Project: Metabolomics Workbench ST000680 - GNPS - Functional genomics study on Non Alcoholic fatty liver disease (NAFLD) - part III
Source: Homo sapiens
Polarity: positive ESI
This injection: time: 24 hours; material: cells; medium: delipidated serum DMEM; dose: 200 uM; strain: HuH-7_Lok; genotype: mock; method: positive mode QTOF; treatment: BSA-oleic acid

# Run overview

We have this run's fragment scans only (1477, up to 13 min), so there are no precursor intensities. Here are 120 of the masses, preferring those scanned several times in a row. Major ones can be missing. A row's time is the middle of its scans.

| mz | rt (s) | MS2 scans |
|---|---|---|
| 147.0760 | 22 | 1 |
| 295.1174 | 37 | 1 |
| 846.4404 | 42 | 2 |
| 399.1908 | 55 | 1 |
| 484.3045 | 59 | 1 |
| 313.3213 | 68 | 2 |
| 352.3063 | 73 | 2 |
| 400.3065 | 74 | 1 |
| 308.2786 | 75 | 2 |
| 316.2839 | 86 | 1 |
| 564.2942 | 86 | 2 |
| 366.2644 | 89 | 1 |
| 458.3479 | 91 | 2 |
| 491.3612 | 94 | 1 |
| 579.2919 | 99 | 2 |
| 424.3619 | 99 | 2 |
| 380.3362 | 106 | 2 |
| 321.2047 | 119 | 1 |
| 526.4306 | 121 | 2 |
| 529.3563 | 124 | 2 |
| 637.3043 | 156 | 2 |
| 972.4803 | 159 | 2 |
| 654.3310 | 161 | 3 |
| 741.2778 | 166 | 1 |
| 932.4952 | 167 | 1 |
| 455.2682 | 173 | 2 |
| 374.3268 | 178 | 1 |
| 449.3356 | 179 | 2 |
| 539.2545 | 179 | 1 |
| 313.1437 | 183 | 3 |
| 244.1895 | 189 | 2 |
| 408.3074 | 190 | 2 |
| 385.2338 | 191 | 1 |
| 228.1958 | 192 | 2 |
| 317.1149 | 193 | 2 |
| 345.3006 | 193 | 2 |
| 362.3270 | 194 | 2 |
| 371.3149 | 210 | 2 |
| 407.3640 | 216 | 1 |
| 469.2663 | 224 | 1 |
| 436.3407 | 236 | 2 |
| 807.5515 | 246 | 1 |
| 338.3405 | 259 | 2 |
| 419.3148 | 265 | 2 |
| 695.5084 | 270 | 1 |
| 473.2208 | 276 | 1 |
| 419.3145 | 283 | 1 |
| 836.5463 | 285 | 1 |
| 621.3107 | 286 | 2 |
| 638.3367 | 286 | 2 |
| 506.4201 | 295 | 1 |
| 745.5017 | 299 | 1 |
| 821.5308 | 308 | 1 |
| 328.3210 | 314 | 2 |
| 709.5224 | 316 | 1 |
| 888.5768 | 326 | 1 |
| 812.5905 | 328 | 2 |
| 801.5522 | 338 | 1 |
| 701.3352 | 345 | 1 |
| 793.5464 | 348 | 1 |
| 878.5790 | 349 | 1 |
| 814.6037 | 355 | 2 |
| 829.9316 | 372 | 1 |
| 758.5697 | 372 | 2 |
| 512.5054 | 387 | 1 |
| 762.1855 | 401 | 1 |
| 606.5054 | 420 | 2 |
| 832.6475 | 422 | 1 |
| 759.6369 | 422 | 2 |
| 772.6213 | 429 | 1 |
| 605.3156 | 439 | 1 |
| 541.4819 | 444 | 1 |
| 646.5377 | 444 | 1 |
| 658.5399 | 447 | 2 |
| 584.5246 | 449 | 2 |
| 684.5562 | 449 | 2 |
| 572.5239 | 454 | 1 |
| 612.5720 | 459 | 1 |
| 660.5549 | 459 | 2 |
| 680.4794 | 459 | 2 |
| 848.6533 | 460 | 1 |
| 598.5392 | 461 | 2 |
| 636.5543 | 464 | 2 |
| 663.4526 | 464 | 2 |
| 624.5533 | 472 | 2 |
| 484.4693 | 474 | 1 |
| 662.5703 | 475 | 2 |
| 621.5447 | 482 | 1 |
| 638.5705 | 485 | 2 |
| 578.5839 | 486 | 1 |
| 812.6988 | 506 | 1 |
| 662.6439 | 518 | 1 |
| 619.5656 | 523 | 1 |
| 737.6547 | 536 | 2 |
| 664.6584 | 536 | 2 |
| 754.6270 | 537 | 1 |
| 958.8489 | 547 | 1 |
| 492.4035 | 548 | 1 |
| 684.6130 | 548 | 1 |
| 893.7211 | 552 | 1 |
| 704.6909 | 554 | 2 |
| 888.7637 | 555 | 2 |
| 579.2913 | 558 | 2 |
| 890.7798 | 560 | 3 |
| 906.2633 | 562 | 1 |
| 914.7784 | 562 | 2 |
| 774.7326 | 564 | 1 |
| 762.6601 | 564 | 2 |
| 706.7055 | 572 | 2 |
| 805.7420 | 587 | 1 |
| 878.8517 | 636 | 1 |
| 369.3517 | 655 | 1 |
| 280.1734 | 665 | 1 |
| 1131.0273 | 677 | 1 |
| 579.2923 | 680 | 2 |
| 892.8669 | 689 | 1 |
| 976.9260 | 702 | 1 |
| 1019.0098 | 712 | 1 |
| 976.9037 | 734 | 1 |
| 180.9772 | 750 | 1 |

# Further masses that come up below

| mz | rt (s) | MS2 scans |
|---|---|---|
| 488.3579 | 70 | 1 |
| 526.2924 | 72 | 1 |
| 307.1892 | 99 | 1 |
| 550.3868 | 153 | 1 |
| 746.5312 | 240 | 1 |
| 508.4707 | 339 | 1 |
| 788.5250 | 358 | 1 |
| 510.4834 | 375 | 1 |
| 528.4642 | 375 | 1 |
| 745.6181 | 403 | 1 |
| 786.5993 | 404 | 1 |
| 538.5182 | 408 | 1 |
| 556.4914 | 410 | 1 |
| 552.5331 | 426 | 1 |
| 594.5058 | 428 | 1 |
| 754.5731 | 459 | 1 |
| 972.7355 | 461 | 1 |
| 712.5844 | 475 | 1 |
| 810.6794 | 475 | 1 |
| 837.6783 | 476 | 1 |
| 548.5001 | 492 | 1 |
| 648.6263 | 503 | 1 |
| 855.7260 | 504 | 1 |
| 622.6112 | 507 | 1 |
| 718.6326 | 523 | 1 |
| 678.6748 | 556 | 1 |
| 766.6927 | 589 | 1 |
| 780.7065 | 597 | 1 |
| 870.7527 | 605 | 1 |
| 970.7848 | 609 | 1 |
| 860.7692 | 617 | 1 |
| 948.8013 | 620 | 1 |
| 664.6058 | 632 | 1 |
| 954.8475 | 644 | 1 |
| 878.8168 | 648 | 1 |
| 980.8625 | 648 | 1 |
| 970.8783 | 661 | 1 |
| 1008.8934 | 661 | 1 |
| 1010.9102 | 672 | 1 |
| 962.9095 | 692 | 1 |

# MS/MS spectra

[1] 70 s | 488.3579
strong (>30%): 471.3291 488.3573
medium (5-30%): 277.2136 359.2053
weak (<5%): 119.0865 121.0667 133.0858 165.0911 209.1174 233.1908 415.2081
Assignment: [M+NH4]+ of C26H46O7, probably CC(C)(C)CC(C)(C)c1ccc(OCCOCCOCCOCCOCCOCCO)cc1.
Annotated peaks: m/z 488.3573 precursor; m/z 471.3291 C26H47O7+ (loss of NH3); m/z 359.2053 C18H31O7+; m/z 233.1908 C16H25O+; m/z 209.1174 C12H17O3+; m/z 165.0911 C10H13O2+; m/z 119.0865 C9H11+
Possible structures for C26H46O7 [M+NH4]+ (probability): 78% CC(C)(C)CC(C)(C)c1ccc(OCCOCCOCCOCCOCCOCCO)cc1; 22% none of these

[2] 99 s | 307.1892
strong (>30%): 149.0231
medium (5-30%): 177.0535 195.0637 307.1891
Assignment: Tentatively 2-O-(3-methylbutyl) 1-O-pentyl benzene-1,2-dicarboxylate, CCCCCOC(=O)c1ccccc1C(=O)OCCC(C)C or a related isomer (C18H26O4, [M+H]+). Class: Benzene and substituted derivatives.
Annotated peaks: m/z 307.1891 precursor; m/z 177.0535 C10H9O3+; m/z 149.0231 C8H5O3+

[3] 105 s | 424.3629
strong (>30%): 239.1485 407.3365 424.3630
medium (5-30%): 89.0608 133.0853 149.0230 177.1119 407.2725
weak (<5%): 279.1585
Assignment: Likely Laureth-5, CCCCCCCCCCCCOCCOCCOCCOCCOCCO or a close isomer (C22H46O6, [M+NH4]+).
Annotated peaks: m/z 424.3630 precursor; m/z 407.3365 C22H47O6+ (loss of NH3); m/z 239.1485 C10H23O6+

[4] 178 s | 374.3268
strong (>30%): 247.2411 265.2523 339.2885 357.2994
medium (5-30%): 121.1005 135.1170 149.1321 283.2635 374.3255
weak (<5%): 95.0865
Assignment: Lipid MG 18:1 (C21H40O4, [M+NH4]+); chains and positions are not fixed.
Annotated peaks: m/z 374.3255 precursor; m/z 357.2994 C21H41O4+ (loss of NH3); m/z 339.2885 C21H39O3+ (loss of H2O + NH3); m/z 283.2635 C18H35O2+ (loss of C3H9NO2); m/z 265.2523 C18H33O+; m/z 247.2411 C18H31+; m/z 149.1321 C11H17+; m/z 135.1170 C10H15+; m/z 121.1005 C9H13+; m/z 95.0865 C7H11+

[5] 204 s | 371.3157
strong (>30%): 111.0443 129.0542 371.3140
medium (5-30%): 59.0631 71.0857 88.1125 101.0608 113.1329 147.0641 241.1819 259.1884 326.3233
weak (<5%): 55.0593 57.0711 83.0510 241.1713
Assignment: Di(2-ethylhexyl) adipate, C22H42O4, [M+H]+, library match (level 2). SMILES CCCCC(CC)COC(=O)CCCCC(=O)OCC(CC)CCCC.
Annotated peaks: m/z 371.3140 precursor; m/z 147.0641 C6H11O4+; m/z 129.0542 C6H9O3+; m/z 111.0443 C6H7O2+; m/z 101.0608 C5H9O2+; m/z 71.0857 C5H11+

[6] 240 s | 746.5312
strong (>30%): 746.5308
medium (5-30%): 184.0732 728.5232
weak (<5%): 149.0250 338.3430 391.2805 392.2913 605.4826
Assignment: Probably PC 32:2;O, C40H76NO9P, as [M+H]+.
Annotated peaks: m/z 746.5308 precursor; m/z 728.5232 C40H75NO8P+ (loss of H2O); m/z 392.2913 C20H43NO4P+; m/z 338.3430 C22H44NO+; m/z 184.0732 C5H15NO4P+

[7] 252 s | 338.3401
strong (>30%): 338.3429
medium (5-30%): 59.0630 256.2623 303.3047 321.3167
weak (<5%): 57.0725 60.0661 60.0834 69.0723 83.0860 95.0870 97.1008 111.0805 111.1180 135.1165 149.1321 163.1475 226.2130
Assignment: A weak lead: FA 22:1 amide, C22H43NO, [M+H]+.
Annotated peaks: m/z 338.3429 precursor; m/z 321.3167 C22H41O+ (loss of NH3); m/z 303.3047 C22H39+ (loss of H2O + NH3); m/z 256.2623 C16H34NO+ (loss of C6H10); m/z 163.1475 C12H19+; m/z 149.1321 C11H17+; m/z 135.1165 C10H15+; m/z 111.0805 C7H11O+; m/z 97.1008 C7H13+; m/z 83.0860 C6H11+

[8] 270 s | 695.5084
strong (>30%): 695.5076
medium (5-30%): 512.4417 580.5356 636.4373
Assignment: Lipid SM 32:2;O2 (C37H73N2O6P, [M+Na]+); chains and positions are not fixed.
Annotated peaks: m/z 695.5076 precursor; m/z 636.4373 C34H64NNaO6P+ (loss of C3H9N)

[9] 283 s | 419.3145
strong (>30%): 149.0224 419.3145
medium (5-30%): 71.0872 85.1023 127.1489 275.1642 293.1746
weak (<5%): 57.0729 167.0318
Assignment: Likely Diisononyl phthalate, CC(C)CCCCCCOC(=O)c1ccccc1C(=O)OCCCCCCC(C)C or a close isomer (C26H42O4, [M+H]+).
Annotated peaks: m/z 419.3145 precursor; m/z 293.1746 C17H25O4+; m/z 275.1642 C17H23O3+; m/z 149.0224 C8H5O3+; m/z 127.1489 C9H19+; m/z 85.1023 C6H13+

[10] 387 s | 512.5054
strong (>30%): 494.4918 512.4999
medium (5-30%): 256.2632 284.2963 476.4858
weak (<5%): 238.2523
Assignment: Lipid Cer 32:0;O2 (C32H65NO3, [M+H]+); chains and positions are not fixed.
Annotated peaks: m/z 512.4999 precursor; m/z 494.4918 C32H64NO2+ (loss of H2O); m/z 476.4858 C32H62NO+ (loss of 2 H2O); m/z 284.2963 C18H38NO+; m/z 256.2632 C16H34NO+; m/z 238.2523 C16H32N+

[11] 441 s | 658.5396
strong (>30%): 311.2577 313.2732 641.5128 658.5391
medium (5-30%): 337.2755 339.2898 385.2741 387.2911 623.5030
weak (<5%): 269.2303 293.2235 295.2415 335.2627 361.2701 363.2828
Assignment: Fragments are those of a diacylglycerol. Mass fits DG 38:6, C41H68O5, as [M+NH4]+.
Annotated peaks: m/z 658.5391 precursor; m/z 641.5128 C41H69O5+ (loss of NH3); m/z 623.5030 C41H67O4+ (loss of H2O + NH3); m/z 387.2911 C25H39O3+; m/z 385.2741 C25H37O3+; m/z 339.2898 C21H39O3+; m/z 337.2755 C21H37O3+; m/z 313.2732 C19H37O3+; m/z 311.2577 C19H35O3+; m/z 295.2415 C22H31+

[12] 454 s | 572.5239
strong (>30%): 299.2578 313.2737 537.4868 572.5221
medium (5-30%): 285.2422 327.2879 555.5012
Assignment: The fragments point to diacylglycerol: DG 15:0_16:0, C34H66O5, [M+NH4]+.
Annotated peaks: m/z 572.5221 precursor; m/z 555.5012 C34H67O5+ (loss of NH3); m/z 537.4868 C34H65O4+ (loss of H2O + NH3); m/z 327.2879 C20H39O3+; m/z 313.2737 C19H37O3+; m/z 299.2578 C18H35O3+; m/z 285.2422 C17H33O3+

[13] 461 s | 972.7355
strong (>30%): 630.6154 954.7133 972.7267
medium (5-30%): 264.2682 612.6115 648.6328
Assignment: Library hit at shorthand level: Hex2Cer 18:1;O2/24:1 | C54H101NO13 | [M+H]+.
Annotated peaks: m/z 972.7267 precursor; m/z 648.6328 C42H82NO3+; m/z 630.6154 C42H80NO2+; m/z 264.2682 C18H34N+

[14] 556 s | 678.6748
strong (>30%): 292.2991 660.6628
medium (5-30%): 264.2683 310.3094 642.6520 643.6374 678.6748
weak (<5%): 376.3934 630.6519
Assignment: A weak lead: Cer 44:1;O2, C44H87NO3, [M+H]+.
Annotated peaks: m/z 678.6748 precursor; m/z 660.6628 C44H86NO2+ (loss of H2O); m/z 643.6374 C44H83O2+ (loss of H2O + NH3); m/z 642.6520 C44H84NO+ (loss of 2 H2O); m/z 630.6519 C43H84NO+ (loss of CH4O2); m/z 376.3934 C26H50N+; m/z 310.3094 C20H40NO+; m/z 292.2991 C20H38N+; m/z 264.2683 C18H34N+

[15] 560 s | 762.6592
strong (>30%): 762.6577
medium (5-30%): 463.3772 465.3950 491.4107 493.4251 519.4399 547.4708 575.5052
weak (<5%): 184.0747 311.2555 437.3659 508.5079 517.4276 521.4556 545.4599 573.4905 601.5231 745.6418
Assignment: triacylglycerol; TG 44:3; C47H84O6; [M+NH4]+.
Annotated peaks: m/z 762.6577 precursor; m/z 601.5231 C39H69O4+; m/z 575.5052 C37H67O4+; m/z 573.4905 C37H65O4+; m/z 547.4708 C35H63O4+; m/z 545.4599 C35H61O4+; m/z 521.4556 C33H61O4+; m/z 519.4399 C33H59O4+; m/z 517.4276 C33H57O4+; m/z 508.5079 C33H66NO2+; m/z 493.4251 C31H57O4+; m/z 491.4107 C31H55O4+; m/z 465.3950 C29H53O4+; m/z 463.3772 C29H51O4+

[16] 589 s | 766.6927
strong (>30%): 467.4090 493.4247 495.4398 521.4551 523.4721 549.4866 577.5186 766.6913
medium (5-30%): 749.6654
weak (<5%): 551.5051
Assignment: Lipid: TG 44:1 (C47H88O6, [M+NH4]+). Sum composition; the individual chains are not resolved.
Annotated peaks: m/z 766.6913 precursor; m/z 749.6654 C47H89O6+ (loss of NH3); m/z 577.5186 C37H69O4+; m/z 551.5051 C35H67O4+; m/z 549.4866 C35H65O4+; m/z 523.4721 C33H63O4+; m/z 521.4551 C33H61O4+; m/z 495.4398 C31H59O4+; m/z 493.4247 C31H57O4+; m/z 467.4090 C29H55O4+

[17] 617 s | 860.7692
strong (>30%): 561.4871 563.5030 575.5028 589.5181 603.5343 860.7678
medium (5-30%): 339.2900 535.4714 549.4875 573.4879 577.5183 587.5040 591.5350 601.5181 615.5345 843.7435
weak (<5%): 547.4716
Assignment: Lipid: TG 51:3 (C54H98O6, [M+NH4]+).
Annotated peaks: m/z 860.7678 precursor; m/z 843.7435 C54H99O6+ (loss of NH3); m/z 615.5345 C40H71O4+; m/z 603.5343 C39H71O4+; m/z 601.5181 C39H69O4+; m/z 591.5350 C38H71O4+; m/z 589.5181 C38H69O4+; m/z 587.5040 C38H67O4+; m/z 577.5183 C37H69O4+; m/z 575.5028 C37H67O4+; m/z 573.4879 C37H65O4+; m/z 563.5030 C36H67O4+; m/z 561.4871 C36H65O4+; m/z 549.4875 C35H65O4+; m/z 547.4716 C35H63O4+; m/z 535.4714 C34H63O4+; m/z 339.2900 C21H39O3+

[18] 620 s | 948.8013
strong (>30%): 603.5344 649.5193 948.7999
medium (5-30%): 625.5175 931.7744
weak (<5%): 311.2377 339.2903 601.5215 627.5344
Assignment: triacylglycerol; TG 58:8; C61H102O6; [M+NH4]+.
Annotated peaks: m/z 948.7999 precursor; m/z 931.7744 C61H103O6+ (loss of NH3); m/z 649.5193 C43H69O4+; m/z 627.5344 C41H71O4+; m/z 625.5175 C41H69O4+; m/z 603.5344 C39H71O4+; m/z 339.2903 C21H39O3+; m/z 311.2377 C22H31O+

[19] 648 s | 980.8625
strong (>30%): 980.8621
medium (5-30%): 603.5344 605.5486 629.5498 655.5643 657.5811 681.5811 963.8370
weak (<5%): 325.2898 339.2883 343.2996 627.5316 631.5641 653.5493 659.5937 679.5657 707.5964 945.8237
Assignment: Lipid: TG 60:6 (C63H110O6, [M+NH4]+).
Annotated peaks: m/z 980.8621 precursor; m/z 963.8370 C63H111O6+ (loss of NH3); m/z 945.8237 C63H109O5+ (loss of H2O + NH3); m/z 707.5964 C47H79O4+; m/z 681.5811 C45H77O4+; m/z 679.5657 C45H75O4+; m/z 659.5937 C43H79O4+; m/z 657.5811 C43H77O4+; m/z 655.5643 C43H75O4+; m/z 653.5493 C43H73O4+; m/z 631.5641 C41H75O4+; m/z 629.5498 C41H73O4+; m/z 627.5316 C41H71O4+; m/z 605.5486 C39H73O4+; m/z 603.5344 C39H71O4+; m/z 343.2996 C24H39O+; m/z 339.2883 C21H39O3+; m/z 325.2898 C24H37+

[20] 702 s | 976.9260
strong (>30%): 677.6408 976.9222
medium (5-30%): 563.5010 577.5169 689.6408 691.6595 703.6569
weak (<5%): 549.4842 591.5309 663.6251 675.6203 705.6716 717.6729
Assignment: triacylglycerol; TG 59:1; C62H118O6; [M+NH4]+.
Annotated peaks: m/z 976.9222 precursor; m/z 717.6729 C47H89O4+; m/z 705.6716 C46H89O4+; m/z 703.6569 C46H87O4+; m/z 691.6595 C45H87O4+; m/z 689.6408 C45H85O4+; m/z 677.6408 C44H85O4+; m/z 675.6203 C43H81NO4+•; m/z 663.6251 C43H83O4+; m/z 591.5309 C38H71O4+; m/z 577.5169 C37H69O4+; m/z 563.5010 C36H67O4+; m/z 549.4842 C35H65O4+

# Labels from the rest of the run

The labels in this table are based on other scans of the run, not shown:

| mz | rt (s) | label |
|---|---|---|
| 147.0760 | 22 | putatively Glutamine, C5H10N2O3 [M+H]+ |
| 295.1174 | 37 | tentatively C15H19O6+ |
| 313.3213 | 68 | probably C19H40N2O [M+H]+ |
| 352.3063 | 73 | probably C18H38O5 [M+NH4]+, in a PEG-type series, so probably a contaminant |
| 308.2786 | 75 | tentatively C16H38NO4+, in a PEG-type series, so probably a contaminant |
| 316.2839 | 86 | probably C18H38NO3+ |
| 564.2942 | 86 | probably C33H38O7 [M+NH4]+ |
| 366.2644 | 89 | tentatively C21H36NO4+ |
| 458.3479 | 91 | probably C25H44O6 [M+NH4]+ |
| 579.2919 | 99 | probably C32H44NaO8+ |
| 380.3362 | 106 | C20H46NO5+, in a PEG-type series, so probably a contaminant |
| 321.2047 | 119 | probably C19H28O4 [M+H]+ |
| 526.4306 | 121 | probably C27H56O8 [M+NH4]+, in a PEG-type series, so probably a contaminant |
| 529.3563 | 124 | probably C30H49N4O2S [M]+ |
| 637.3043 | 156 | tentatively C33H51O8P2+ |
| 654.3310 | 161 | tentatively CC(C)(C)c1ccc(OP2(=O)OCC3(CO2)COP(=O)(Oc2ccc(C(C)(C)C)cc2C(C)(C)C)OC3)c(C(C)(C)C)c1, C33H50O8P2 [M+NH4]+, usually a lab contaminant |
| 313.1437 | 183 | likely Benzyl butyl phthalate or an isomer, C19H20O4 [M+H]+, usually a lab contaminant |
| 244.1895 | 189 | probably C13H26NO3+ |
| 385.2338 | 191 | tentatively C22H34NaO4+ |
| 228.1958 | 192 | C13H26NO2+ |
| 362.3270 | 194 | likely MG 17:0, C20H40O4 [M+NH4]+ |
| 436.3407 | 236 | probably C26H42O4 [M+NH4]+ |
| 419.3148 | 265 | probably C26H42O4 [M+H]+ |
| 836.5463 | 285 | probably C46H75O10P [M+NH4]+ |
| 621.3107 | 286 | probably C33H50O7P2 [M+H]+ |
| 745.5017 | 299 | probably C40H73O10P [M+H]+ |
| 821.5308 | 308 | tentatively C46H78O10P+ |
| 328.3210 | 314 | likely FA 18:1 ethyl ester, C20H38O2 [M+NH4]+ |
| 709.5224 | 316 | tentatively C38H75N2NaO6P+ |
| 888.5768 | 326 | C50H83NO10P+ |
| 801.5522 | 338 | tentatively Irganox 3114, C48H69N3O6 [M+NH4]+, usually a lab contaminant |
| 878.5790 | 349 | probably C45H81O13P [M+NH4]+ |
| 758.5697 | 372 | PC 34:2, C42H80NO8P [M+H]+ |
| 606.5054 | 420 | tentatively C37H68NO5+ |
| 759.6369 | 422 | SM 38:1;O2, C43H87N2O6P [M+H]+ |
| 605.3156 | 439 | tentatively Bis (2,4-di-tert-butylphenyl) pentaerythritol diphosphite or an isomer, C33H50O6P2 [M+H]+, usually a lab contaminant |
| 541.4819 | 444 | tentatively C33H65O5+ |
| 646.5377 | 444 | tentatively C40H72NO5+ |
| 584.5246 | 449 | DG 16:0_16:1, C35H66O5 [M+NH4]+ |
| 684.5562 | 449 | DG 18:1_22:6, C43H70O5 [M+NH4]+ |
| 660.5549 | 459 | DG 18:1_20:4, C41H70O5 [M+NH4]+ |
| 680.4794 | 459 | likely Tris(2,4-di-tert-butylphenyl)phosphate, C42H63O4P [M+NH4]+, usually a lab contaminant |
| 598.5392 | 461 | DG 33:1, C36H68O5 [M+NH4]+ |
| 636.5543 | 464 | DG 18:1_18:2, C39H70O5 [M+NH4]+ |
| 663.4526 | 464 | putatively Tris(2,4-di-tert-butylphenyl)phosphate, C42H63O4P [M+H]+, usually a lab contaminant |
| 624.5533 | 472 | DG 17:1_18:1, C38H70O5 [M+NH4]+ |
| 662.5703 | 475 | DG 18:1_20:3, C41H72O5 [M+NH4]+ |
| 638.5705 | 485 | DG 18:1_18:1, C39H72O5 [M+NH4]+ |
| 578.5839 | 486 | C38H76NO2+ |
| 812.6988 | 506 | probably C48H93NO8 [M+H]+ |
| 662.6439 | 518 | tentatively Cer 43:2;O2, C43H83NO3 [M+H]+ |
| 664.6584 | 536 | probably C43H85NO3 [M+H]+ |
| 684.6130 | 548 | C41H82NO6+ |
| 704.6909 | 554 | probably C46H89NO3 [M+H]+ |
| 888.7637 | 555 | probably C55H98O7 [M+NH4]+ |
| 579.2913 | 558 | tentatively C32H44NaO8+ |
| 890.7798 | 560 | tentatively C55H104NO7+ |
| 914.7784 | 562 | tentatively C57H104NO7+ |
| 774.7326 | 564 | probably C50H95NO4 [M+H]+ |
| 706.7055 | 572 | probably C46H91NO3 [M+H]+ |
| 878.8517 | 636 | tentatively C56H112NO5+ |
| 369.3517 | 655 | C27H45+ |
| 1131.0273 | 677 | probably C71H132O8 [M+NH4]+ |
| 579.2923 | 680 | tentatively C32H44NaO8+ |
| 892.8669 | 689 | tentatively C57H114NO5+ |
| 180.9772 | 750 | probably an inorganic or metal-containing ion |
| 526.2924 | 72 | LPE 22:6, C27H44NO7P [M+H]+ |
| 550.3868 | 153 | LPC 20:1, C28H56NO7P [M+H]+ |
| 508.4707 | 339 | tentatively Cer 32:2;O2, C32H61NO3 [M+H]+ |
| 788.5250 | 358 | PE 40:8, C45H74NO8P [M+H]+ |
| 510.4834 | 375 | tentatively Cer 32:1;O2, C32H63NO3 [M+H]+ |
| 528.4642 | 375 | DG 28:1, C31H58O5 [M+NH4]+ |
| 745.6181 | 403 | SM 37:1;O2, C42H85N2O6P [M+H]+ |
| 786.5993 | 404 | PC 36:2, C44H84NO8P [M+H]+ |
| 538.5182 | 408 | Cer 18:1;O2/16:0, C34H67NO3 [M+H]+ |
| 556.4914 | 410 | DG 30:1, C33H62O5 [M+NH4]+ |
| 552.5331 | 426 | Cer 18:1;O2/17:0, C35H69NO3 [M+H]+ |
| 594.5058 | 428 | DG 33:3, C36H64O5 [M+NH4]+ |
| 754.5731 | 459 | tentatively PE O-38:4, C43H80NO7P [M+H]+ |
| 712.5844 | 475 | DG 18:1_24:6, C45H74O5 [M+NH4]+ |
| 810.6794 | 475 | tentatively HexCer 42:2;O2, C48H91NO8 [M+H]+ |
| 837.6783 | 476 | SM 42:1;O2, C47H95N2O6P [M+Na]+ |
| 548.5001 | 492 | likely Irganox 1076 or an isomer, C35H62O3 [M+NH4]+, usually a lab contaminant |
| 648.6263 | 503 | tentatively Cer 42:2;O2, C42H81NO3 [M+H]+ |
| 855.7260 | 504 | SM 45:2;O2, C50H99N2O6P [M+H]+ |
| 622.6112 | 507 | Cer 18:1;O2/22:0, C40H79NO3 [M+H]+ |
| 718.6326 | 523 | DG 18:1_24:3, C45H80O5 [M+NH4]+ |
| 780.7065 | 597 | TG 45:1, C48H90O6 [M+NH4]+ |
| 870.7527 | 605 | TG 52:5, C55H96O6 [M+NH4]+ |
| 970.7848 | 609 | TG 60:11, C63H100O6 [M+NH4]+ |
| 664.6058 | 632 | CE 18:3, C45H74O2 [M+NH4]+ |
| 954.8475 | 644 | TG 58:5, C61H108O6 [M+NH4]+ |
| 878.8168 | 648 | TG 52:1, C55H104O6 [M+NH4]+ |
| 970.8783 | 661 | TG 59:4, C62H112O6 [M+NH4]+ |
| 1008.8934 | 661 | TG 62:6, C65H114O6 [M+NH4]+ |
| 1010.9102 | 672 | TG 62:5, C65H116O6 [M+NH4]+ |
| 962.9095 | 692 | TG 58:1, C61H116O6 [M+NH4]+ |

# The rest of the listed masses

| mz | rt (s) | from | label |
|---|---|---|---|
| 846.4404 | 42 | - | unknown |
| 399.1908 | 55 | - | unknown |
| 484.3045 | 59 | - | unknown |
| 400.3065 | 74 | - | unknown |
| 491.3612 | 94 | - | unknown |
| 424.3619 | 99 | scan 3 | likely Laureth-5 or an isomer, C22H46O6 [M+NH4]+, usually a lab contaminant |
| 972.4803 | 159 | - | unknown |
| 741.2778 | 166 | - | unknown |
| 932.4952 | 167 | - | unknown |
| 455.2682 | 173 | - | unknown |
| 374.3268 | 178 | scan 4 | MG 18:1, C21H40O4 [M+NH4]+ |
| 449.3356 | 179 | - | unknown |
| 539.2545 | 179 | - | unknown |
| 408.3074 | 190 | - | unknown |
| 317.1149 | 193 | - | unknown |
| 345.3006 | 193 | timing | probably [M+H]+ of the molecule that gives 362.3270 (likely MG 17:0) |
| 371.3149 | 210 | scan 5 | putatively Di(2-ethylhexyl) adipate, C22H42O4 [M+H]+, usually a lab contaminant |
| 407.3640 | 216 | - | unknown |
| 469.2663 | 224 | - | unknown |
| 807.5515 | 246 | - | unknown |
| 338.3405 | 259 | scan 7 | tentatively FA 22:1 amide, C22H43NO [M+H]+, usually a lab contaminant |
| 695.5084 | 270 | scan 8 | SM 32:2;O2, C37H73N2O6P [M+Na]+ |
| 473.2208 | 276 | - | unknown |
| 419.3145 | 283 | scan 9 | likely Diisononyl phthalate or an isomer, C26H42O4 [M+H]+, usually a lab contaminant |
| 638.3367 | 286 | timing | probably [M+NH4]+ of the molecule that gives 621.3107 (C33H50O7P2) |
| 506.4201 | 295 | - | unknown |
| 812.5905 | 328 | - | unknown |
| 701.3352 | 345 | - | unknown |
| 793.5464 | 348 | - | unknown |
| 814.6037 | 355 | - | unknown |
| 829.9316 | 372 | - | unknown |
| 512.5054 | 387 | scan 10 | Cer 32:0;O2, C32H65NO3 [M+H]+ |
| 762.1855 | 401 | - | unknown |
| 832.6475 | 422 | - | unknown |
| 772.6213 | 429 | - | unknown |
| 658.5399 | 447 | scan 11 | DG 38:6, C41H68O5 [M+NH4]+ |
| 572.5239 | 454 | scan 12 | DG 15:0_16:0, C34H66O5 [M+NH4]+ |
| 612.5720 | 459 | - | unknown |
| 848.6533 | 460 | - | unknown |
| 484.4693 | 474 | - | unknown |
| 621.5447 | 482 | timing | probably [M+H]+ of the molecule that gives 638.5705 (DG 18:1_18:1) |
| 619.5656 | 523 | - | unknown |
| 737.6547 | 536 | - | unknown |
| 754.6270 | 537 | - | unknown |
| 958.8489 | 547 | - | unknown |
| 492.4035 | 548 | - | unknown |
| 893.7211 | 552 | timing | probably [M+Na]+ of the molecule that gives 888.7637 (C55H98O7) |
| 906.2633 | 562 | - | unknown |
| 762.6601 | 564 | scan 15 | TG 44:3, C47H84O6 [M+NH4]+ |
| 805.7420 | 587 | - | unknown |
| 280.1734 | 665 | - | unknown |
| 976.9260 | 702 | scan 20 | TG 59:1, C62H118O6 [M+NH4]+ |
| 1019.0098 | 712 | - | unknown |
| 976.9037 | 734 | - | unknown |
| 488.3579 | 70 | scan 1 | likely CC(C)(C)CC(C)(C)c1ccc(OCCOCCOCCOCCOCCOCCO)cc1, C26H46O7 [M+NH4]+, usually a lab contaminant |
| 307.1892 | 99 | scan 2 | tentatively 2-O-(3-methylbutyl) 1-O-pentyl benzene-1,2-dicarboxylate or an isomer, C18H26O4 [M+H]+, usually a lab contaminant |
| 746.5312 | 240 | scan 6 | likely PC 32:2;O, C40H76NO9P [M+H]+ |
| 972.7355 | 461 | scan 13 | putatively Hex2Cer 18:1;O2/24:1, C54H101NO13 [M+H]+ |
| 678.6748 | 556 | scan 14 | tentatively Cer 44:1;O2, C44H87NO3 [M+H]+ |
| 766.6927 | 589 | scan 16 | TG 44:1, C47H88O6 [M+NH4]+ |
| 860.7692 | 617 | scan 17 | TG 51:3, C54H98O6 [M+NH4]+ |
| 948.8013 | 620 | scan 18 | TG 58:8, C61H102O6 [M+NH4]+ |
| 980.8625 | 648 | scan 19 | TG 60:6, C63H110O6 [M+NH4]+ |

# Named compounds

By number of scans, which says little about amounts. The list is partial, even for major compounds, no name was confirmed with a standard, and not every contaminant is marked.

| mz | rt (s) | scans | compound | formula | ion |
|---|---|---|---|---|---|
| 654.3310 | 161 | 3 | tentatively CC(C)(C)c1ccc(OP2(=O)OCC3(CO2)COP(=O)(Oc2ccc(C(C)(C)C)cc2C(C)(C)C)OC3)c(C(C)(C)C)c1, usually a lab contaminant | C33H50O8P2 | [M+NH4]+ |
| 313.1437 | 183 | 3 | likely Benzyl butyl phthalate or an isomer, usually a lab contaminant | C19H20O4 | [M+H]+ |
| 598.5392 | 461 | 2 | DG 33:1 | C36H68O5 | [M+NH4]+ |
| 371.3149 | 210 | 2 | putatively Di(2-ethylhexyl) adipate, usually a lab contaminant | C22H42O4 | [M+H]+ |
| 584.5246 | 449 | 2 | DG 16:0_16:1 | C35H66O5 | [M+NH4]+ |
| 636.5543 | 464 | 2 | DG 18:1_18:2 | C39H70O5 | [M+NH4]+ |
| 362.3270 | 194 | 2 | likely MG 17:0 | C20H40O4 | [M+NH4]+ |
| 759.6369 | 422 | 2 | SM 38:1;O2 | C43H87N2O6P | [M+H]+ |
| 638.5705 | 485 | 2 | DG 18:1_18:1 | C39H72O5 | [M+NH4]+ |
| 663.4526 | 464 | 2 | putatively Tris(2,4-di-tert-butylphenyl)phosphate, usually a lab contaminant | C42H63O4P | [M+H]+ |
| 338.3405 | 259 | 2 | tentatively FA 22:1 amide, usually a lab contaminant | C22H43NO | [M+H]+ |
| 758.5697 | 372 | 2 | PC 34:2 | C42H80NO8P | [M+H]+ |
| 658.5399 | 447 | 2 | DG 38:6 | C41H68O5 | [M+NH4]+ |
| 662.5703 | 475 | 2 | DG 18:1_20:3 | C41H72O5 | [M+NH4]+ |
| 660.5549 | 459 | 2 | DG 18:1_20:4 | C41H70O5 | [M+NH4]+ |
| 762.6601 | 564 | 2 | TG 44:3 | C47H84O6 | [M+NH4]+ |
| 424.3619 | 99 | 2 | likely Laureth-5 or an isomer, usually a lab contaminant | C22H46O6 | [M+NH4]+ |
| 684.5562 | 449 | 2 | DG 18:1_22:6 | C43H70O5 | [M+NH4]+ |
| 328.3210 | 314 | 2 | likely FA 18:1 ethyl ester | C20H38O2 | [M+NH4]+ |
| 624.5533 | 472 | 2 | DG 17:1_18:1 | C38H70O5 | [M+NH4]+ |
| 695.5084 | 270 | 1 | SM 32:2;O2 | C37H73N2O6P | [M+Na]+ |
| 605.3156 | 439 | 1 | tentatively Bis (2,4-di-tert-butylphenyl) pentaerythritol diphosphite or an isomer, usually a lab contaminant | C33H50O6P2 | [M+H]+ |
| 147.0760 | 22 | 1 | putatively Glutamine | C5H10N2O3 | [M+H]+ |
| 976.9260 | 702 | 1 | TG 59:1 | C62H118O6 | [M+NH4]+ |
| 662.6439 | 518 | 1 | tentatively Cer 43:2;O2 | C43H83NO3 | [M+H]+ |
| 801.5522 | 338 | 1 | tentatively Irganox 3114, usually a lab contaminant | C48H69N3O6 | [M+NH4]+ |
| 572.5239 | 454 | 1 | DG 15:0_16:0 | C34H66O5 | [M+NH4]+ |
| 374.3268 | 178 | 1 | MG 18:1 | C21H40O4 | [M+NH4]+ |
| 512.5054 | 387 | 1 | Cer 32:0;O2 | C32H65NO3 | [M+H]+ |
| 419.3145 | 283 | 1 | likely Diisononyl phthalate or an isomer, usually a lab contaminant | C26H42O4 | [M+H]+ |
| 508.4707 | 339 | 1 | tentatively Cer 32:2;O2 | C32H61NO3 | [M+H]+ |
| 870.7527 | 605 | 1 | TG 52:5 | C55H96O6 | [M+NH4]+ |
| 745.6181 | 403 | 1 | SM 37:1;O2 | C42H85N2O6P | [M+H]+ |
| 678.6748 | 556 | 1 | tentatively Cer 44:1;O2 | C44H87NO3 | [M+H]+ |
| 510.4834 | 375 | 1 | tentatively Cer 32:1;O2 | C32H63NO3 | [M+H]+ |
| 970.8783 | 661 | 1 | TG 59:4 | C62H112O6 | [M+NH4]+ |
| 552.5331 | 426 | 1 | Cer 18:1;O2/17:0 | C35H69NO3 | [M+H]+ |
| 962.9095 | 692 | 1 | TG 58:1 | C61H116O6 | [M+NH4]+ |
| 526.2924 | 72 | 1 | LPE 22:6 | C27H44NO7P | [M+H]+ |
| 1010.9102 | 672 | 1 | TG 62:5 | C65H116O6 | [M+NH4]+ |
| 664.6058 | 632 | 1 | CE 18:3 | C45H74O2 | [M+NH4]+ |
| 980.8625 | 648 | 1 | TG 60:6 | C63H110O6 | [M+NH4]+ |
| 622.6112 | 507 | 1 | Cer 18:1;O2/22:0 | C40H79NO3 | [M+H]+ |
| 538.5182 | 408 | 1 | Cer 18:1;O2/16:0 | C34H67NO3 | [M+H]+ |
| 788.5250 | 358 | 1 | PE 40:8 | C45H74NO8P | [M+H]+ |
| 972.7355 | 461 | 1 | putatively Hex2Cer 18:1;O2/24:1 | C54H101NO13 | [M+H]+ |
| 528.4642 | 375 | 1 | DG 28:1 | C31H58O5 | [M+NH4]+ |
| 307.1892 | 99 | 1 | tentatively 2-O-(3-methylbutyl) 1-O-pentyl benzene-1,2-dicarboxylate or an isomer, usually a lab contaminant | C18H26O4 | [M+H]+ |
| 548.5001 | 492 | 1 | likely Irganox 1076 or an isomer, usually a lab contaminant | C35H62O3 | [M+NH4]+ |
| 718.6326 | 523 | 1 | DG 18:1_24:3 | C45H80O5 | [M+NH4]+ |
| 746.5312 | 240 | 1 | likely PC 32:2;O | C40H76NO9P | [M+H]+ |
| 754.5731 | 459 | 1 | tentatively PE O-38:4 | C43H80NO7P | [M+H]+ |
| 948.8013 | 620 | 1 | TG 58:8 | C61H102O6 | [M+NH4]+ |
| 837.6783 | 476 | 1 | SM 42:1;O2 | C47H95N2O6P | [M+Na]+ |
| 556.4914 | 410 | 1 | DG 30:1 | C33H62O5 | [M+NH4]+ |
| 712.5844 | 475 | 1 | DG 18:1_24:6 | C45H74O5 | [M+NH4]+ |
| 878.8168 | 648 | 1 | TG 52:1 | C55H104O6 | [M+NH4]+ |
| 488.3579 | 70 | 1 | likely CC(C)(C)CC(C)(C)c1ccc(OCCOCCOCCOCCOCCOCCO)cc1, usually a lab contaminant | C26H46O7 | [M+NH4]+ |
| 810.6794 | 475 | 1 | tentatively HexCer 42:2;O2 | C48H91NO8 | [M+H]+ |
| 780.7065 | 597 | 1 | TG 45:1 | C48H90O6 | [M+NH4]+ |
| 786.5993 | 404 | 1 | PC 36:2 | C44H84NO8P | [M+H]+ |
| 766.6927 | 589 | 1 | TG 44:1 | C47H88O6 | [M+NH4]+ |
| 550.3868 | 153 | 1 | LPC 20:1 | C28H56NO7P | [M+H]+ |
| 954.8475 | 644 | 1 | TG 58:5 | C61H108O6 | [M+NH4]+ |
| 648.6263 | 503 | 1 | tentatively Cer 42:2;O2 | C42H81NO3 | [M+H]+ |
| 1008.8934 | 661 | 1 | TG 62:6 | C65H114O6 | [M+NH4]+ |
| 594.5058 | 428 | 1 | DG 33:3 | C36H64O5 | [M+NH4]+ |
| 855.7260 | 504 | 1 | SM 45:2;O2 | C50H99N2O6P | [M+H]+ |
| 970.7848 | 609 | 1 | TG 60:11 | C63H100O6 | [M+NH4]+ |
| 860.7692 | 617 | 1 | TG 51:3 | C54H98O6 | [M+NH4]+ |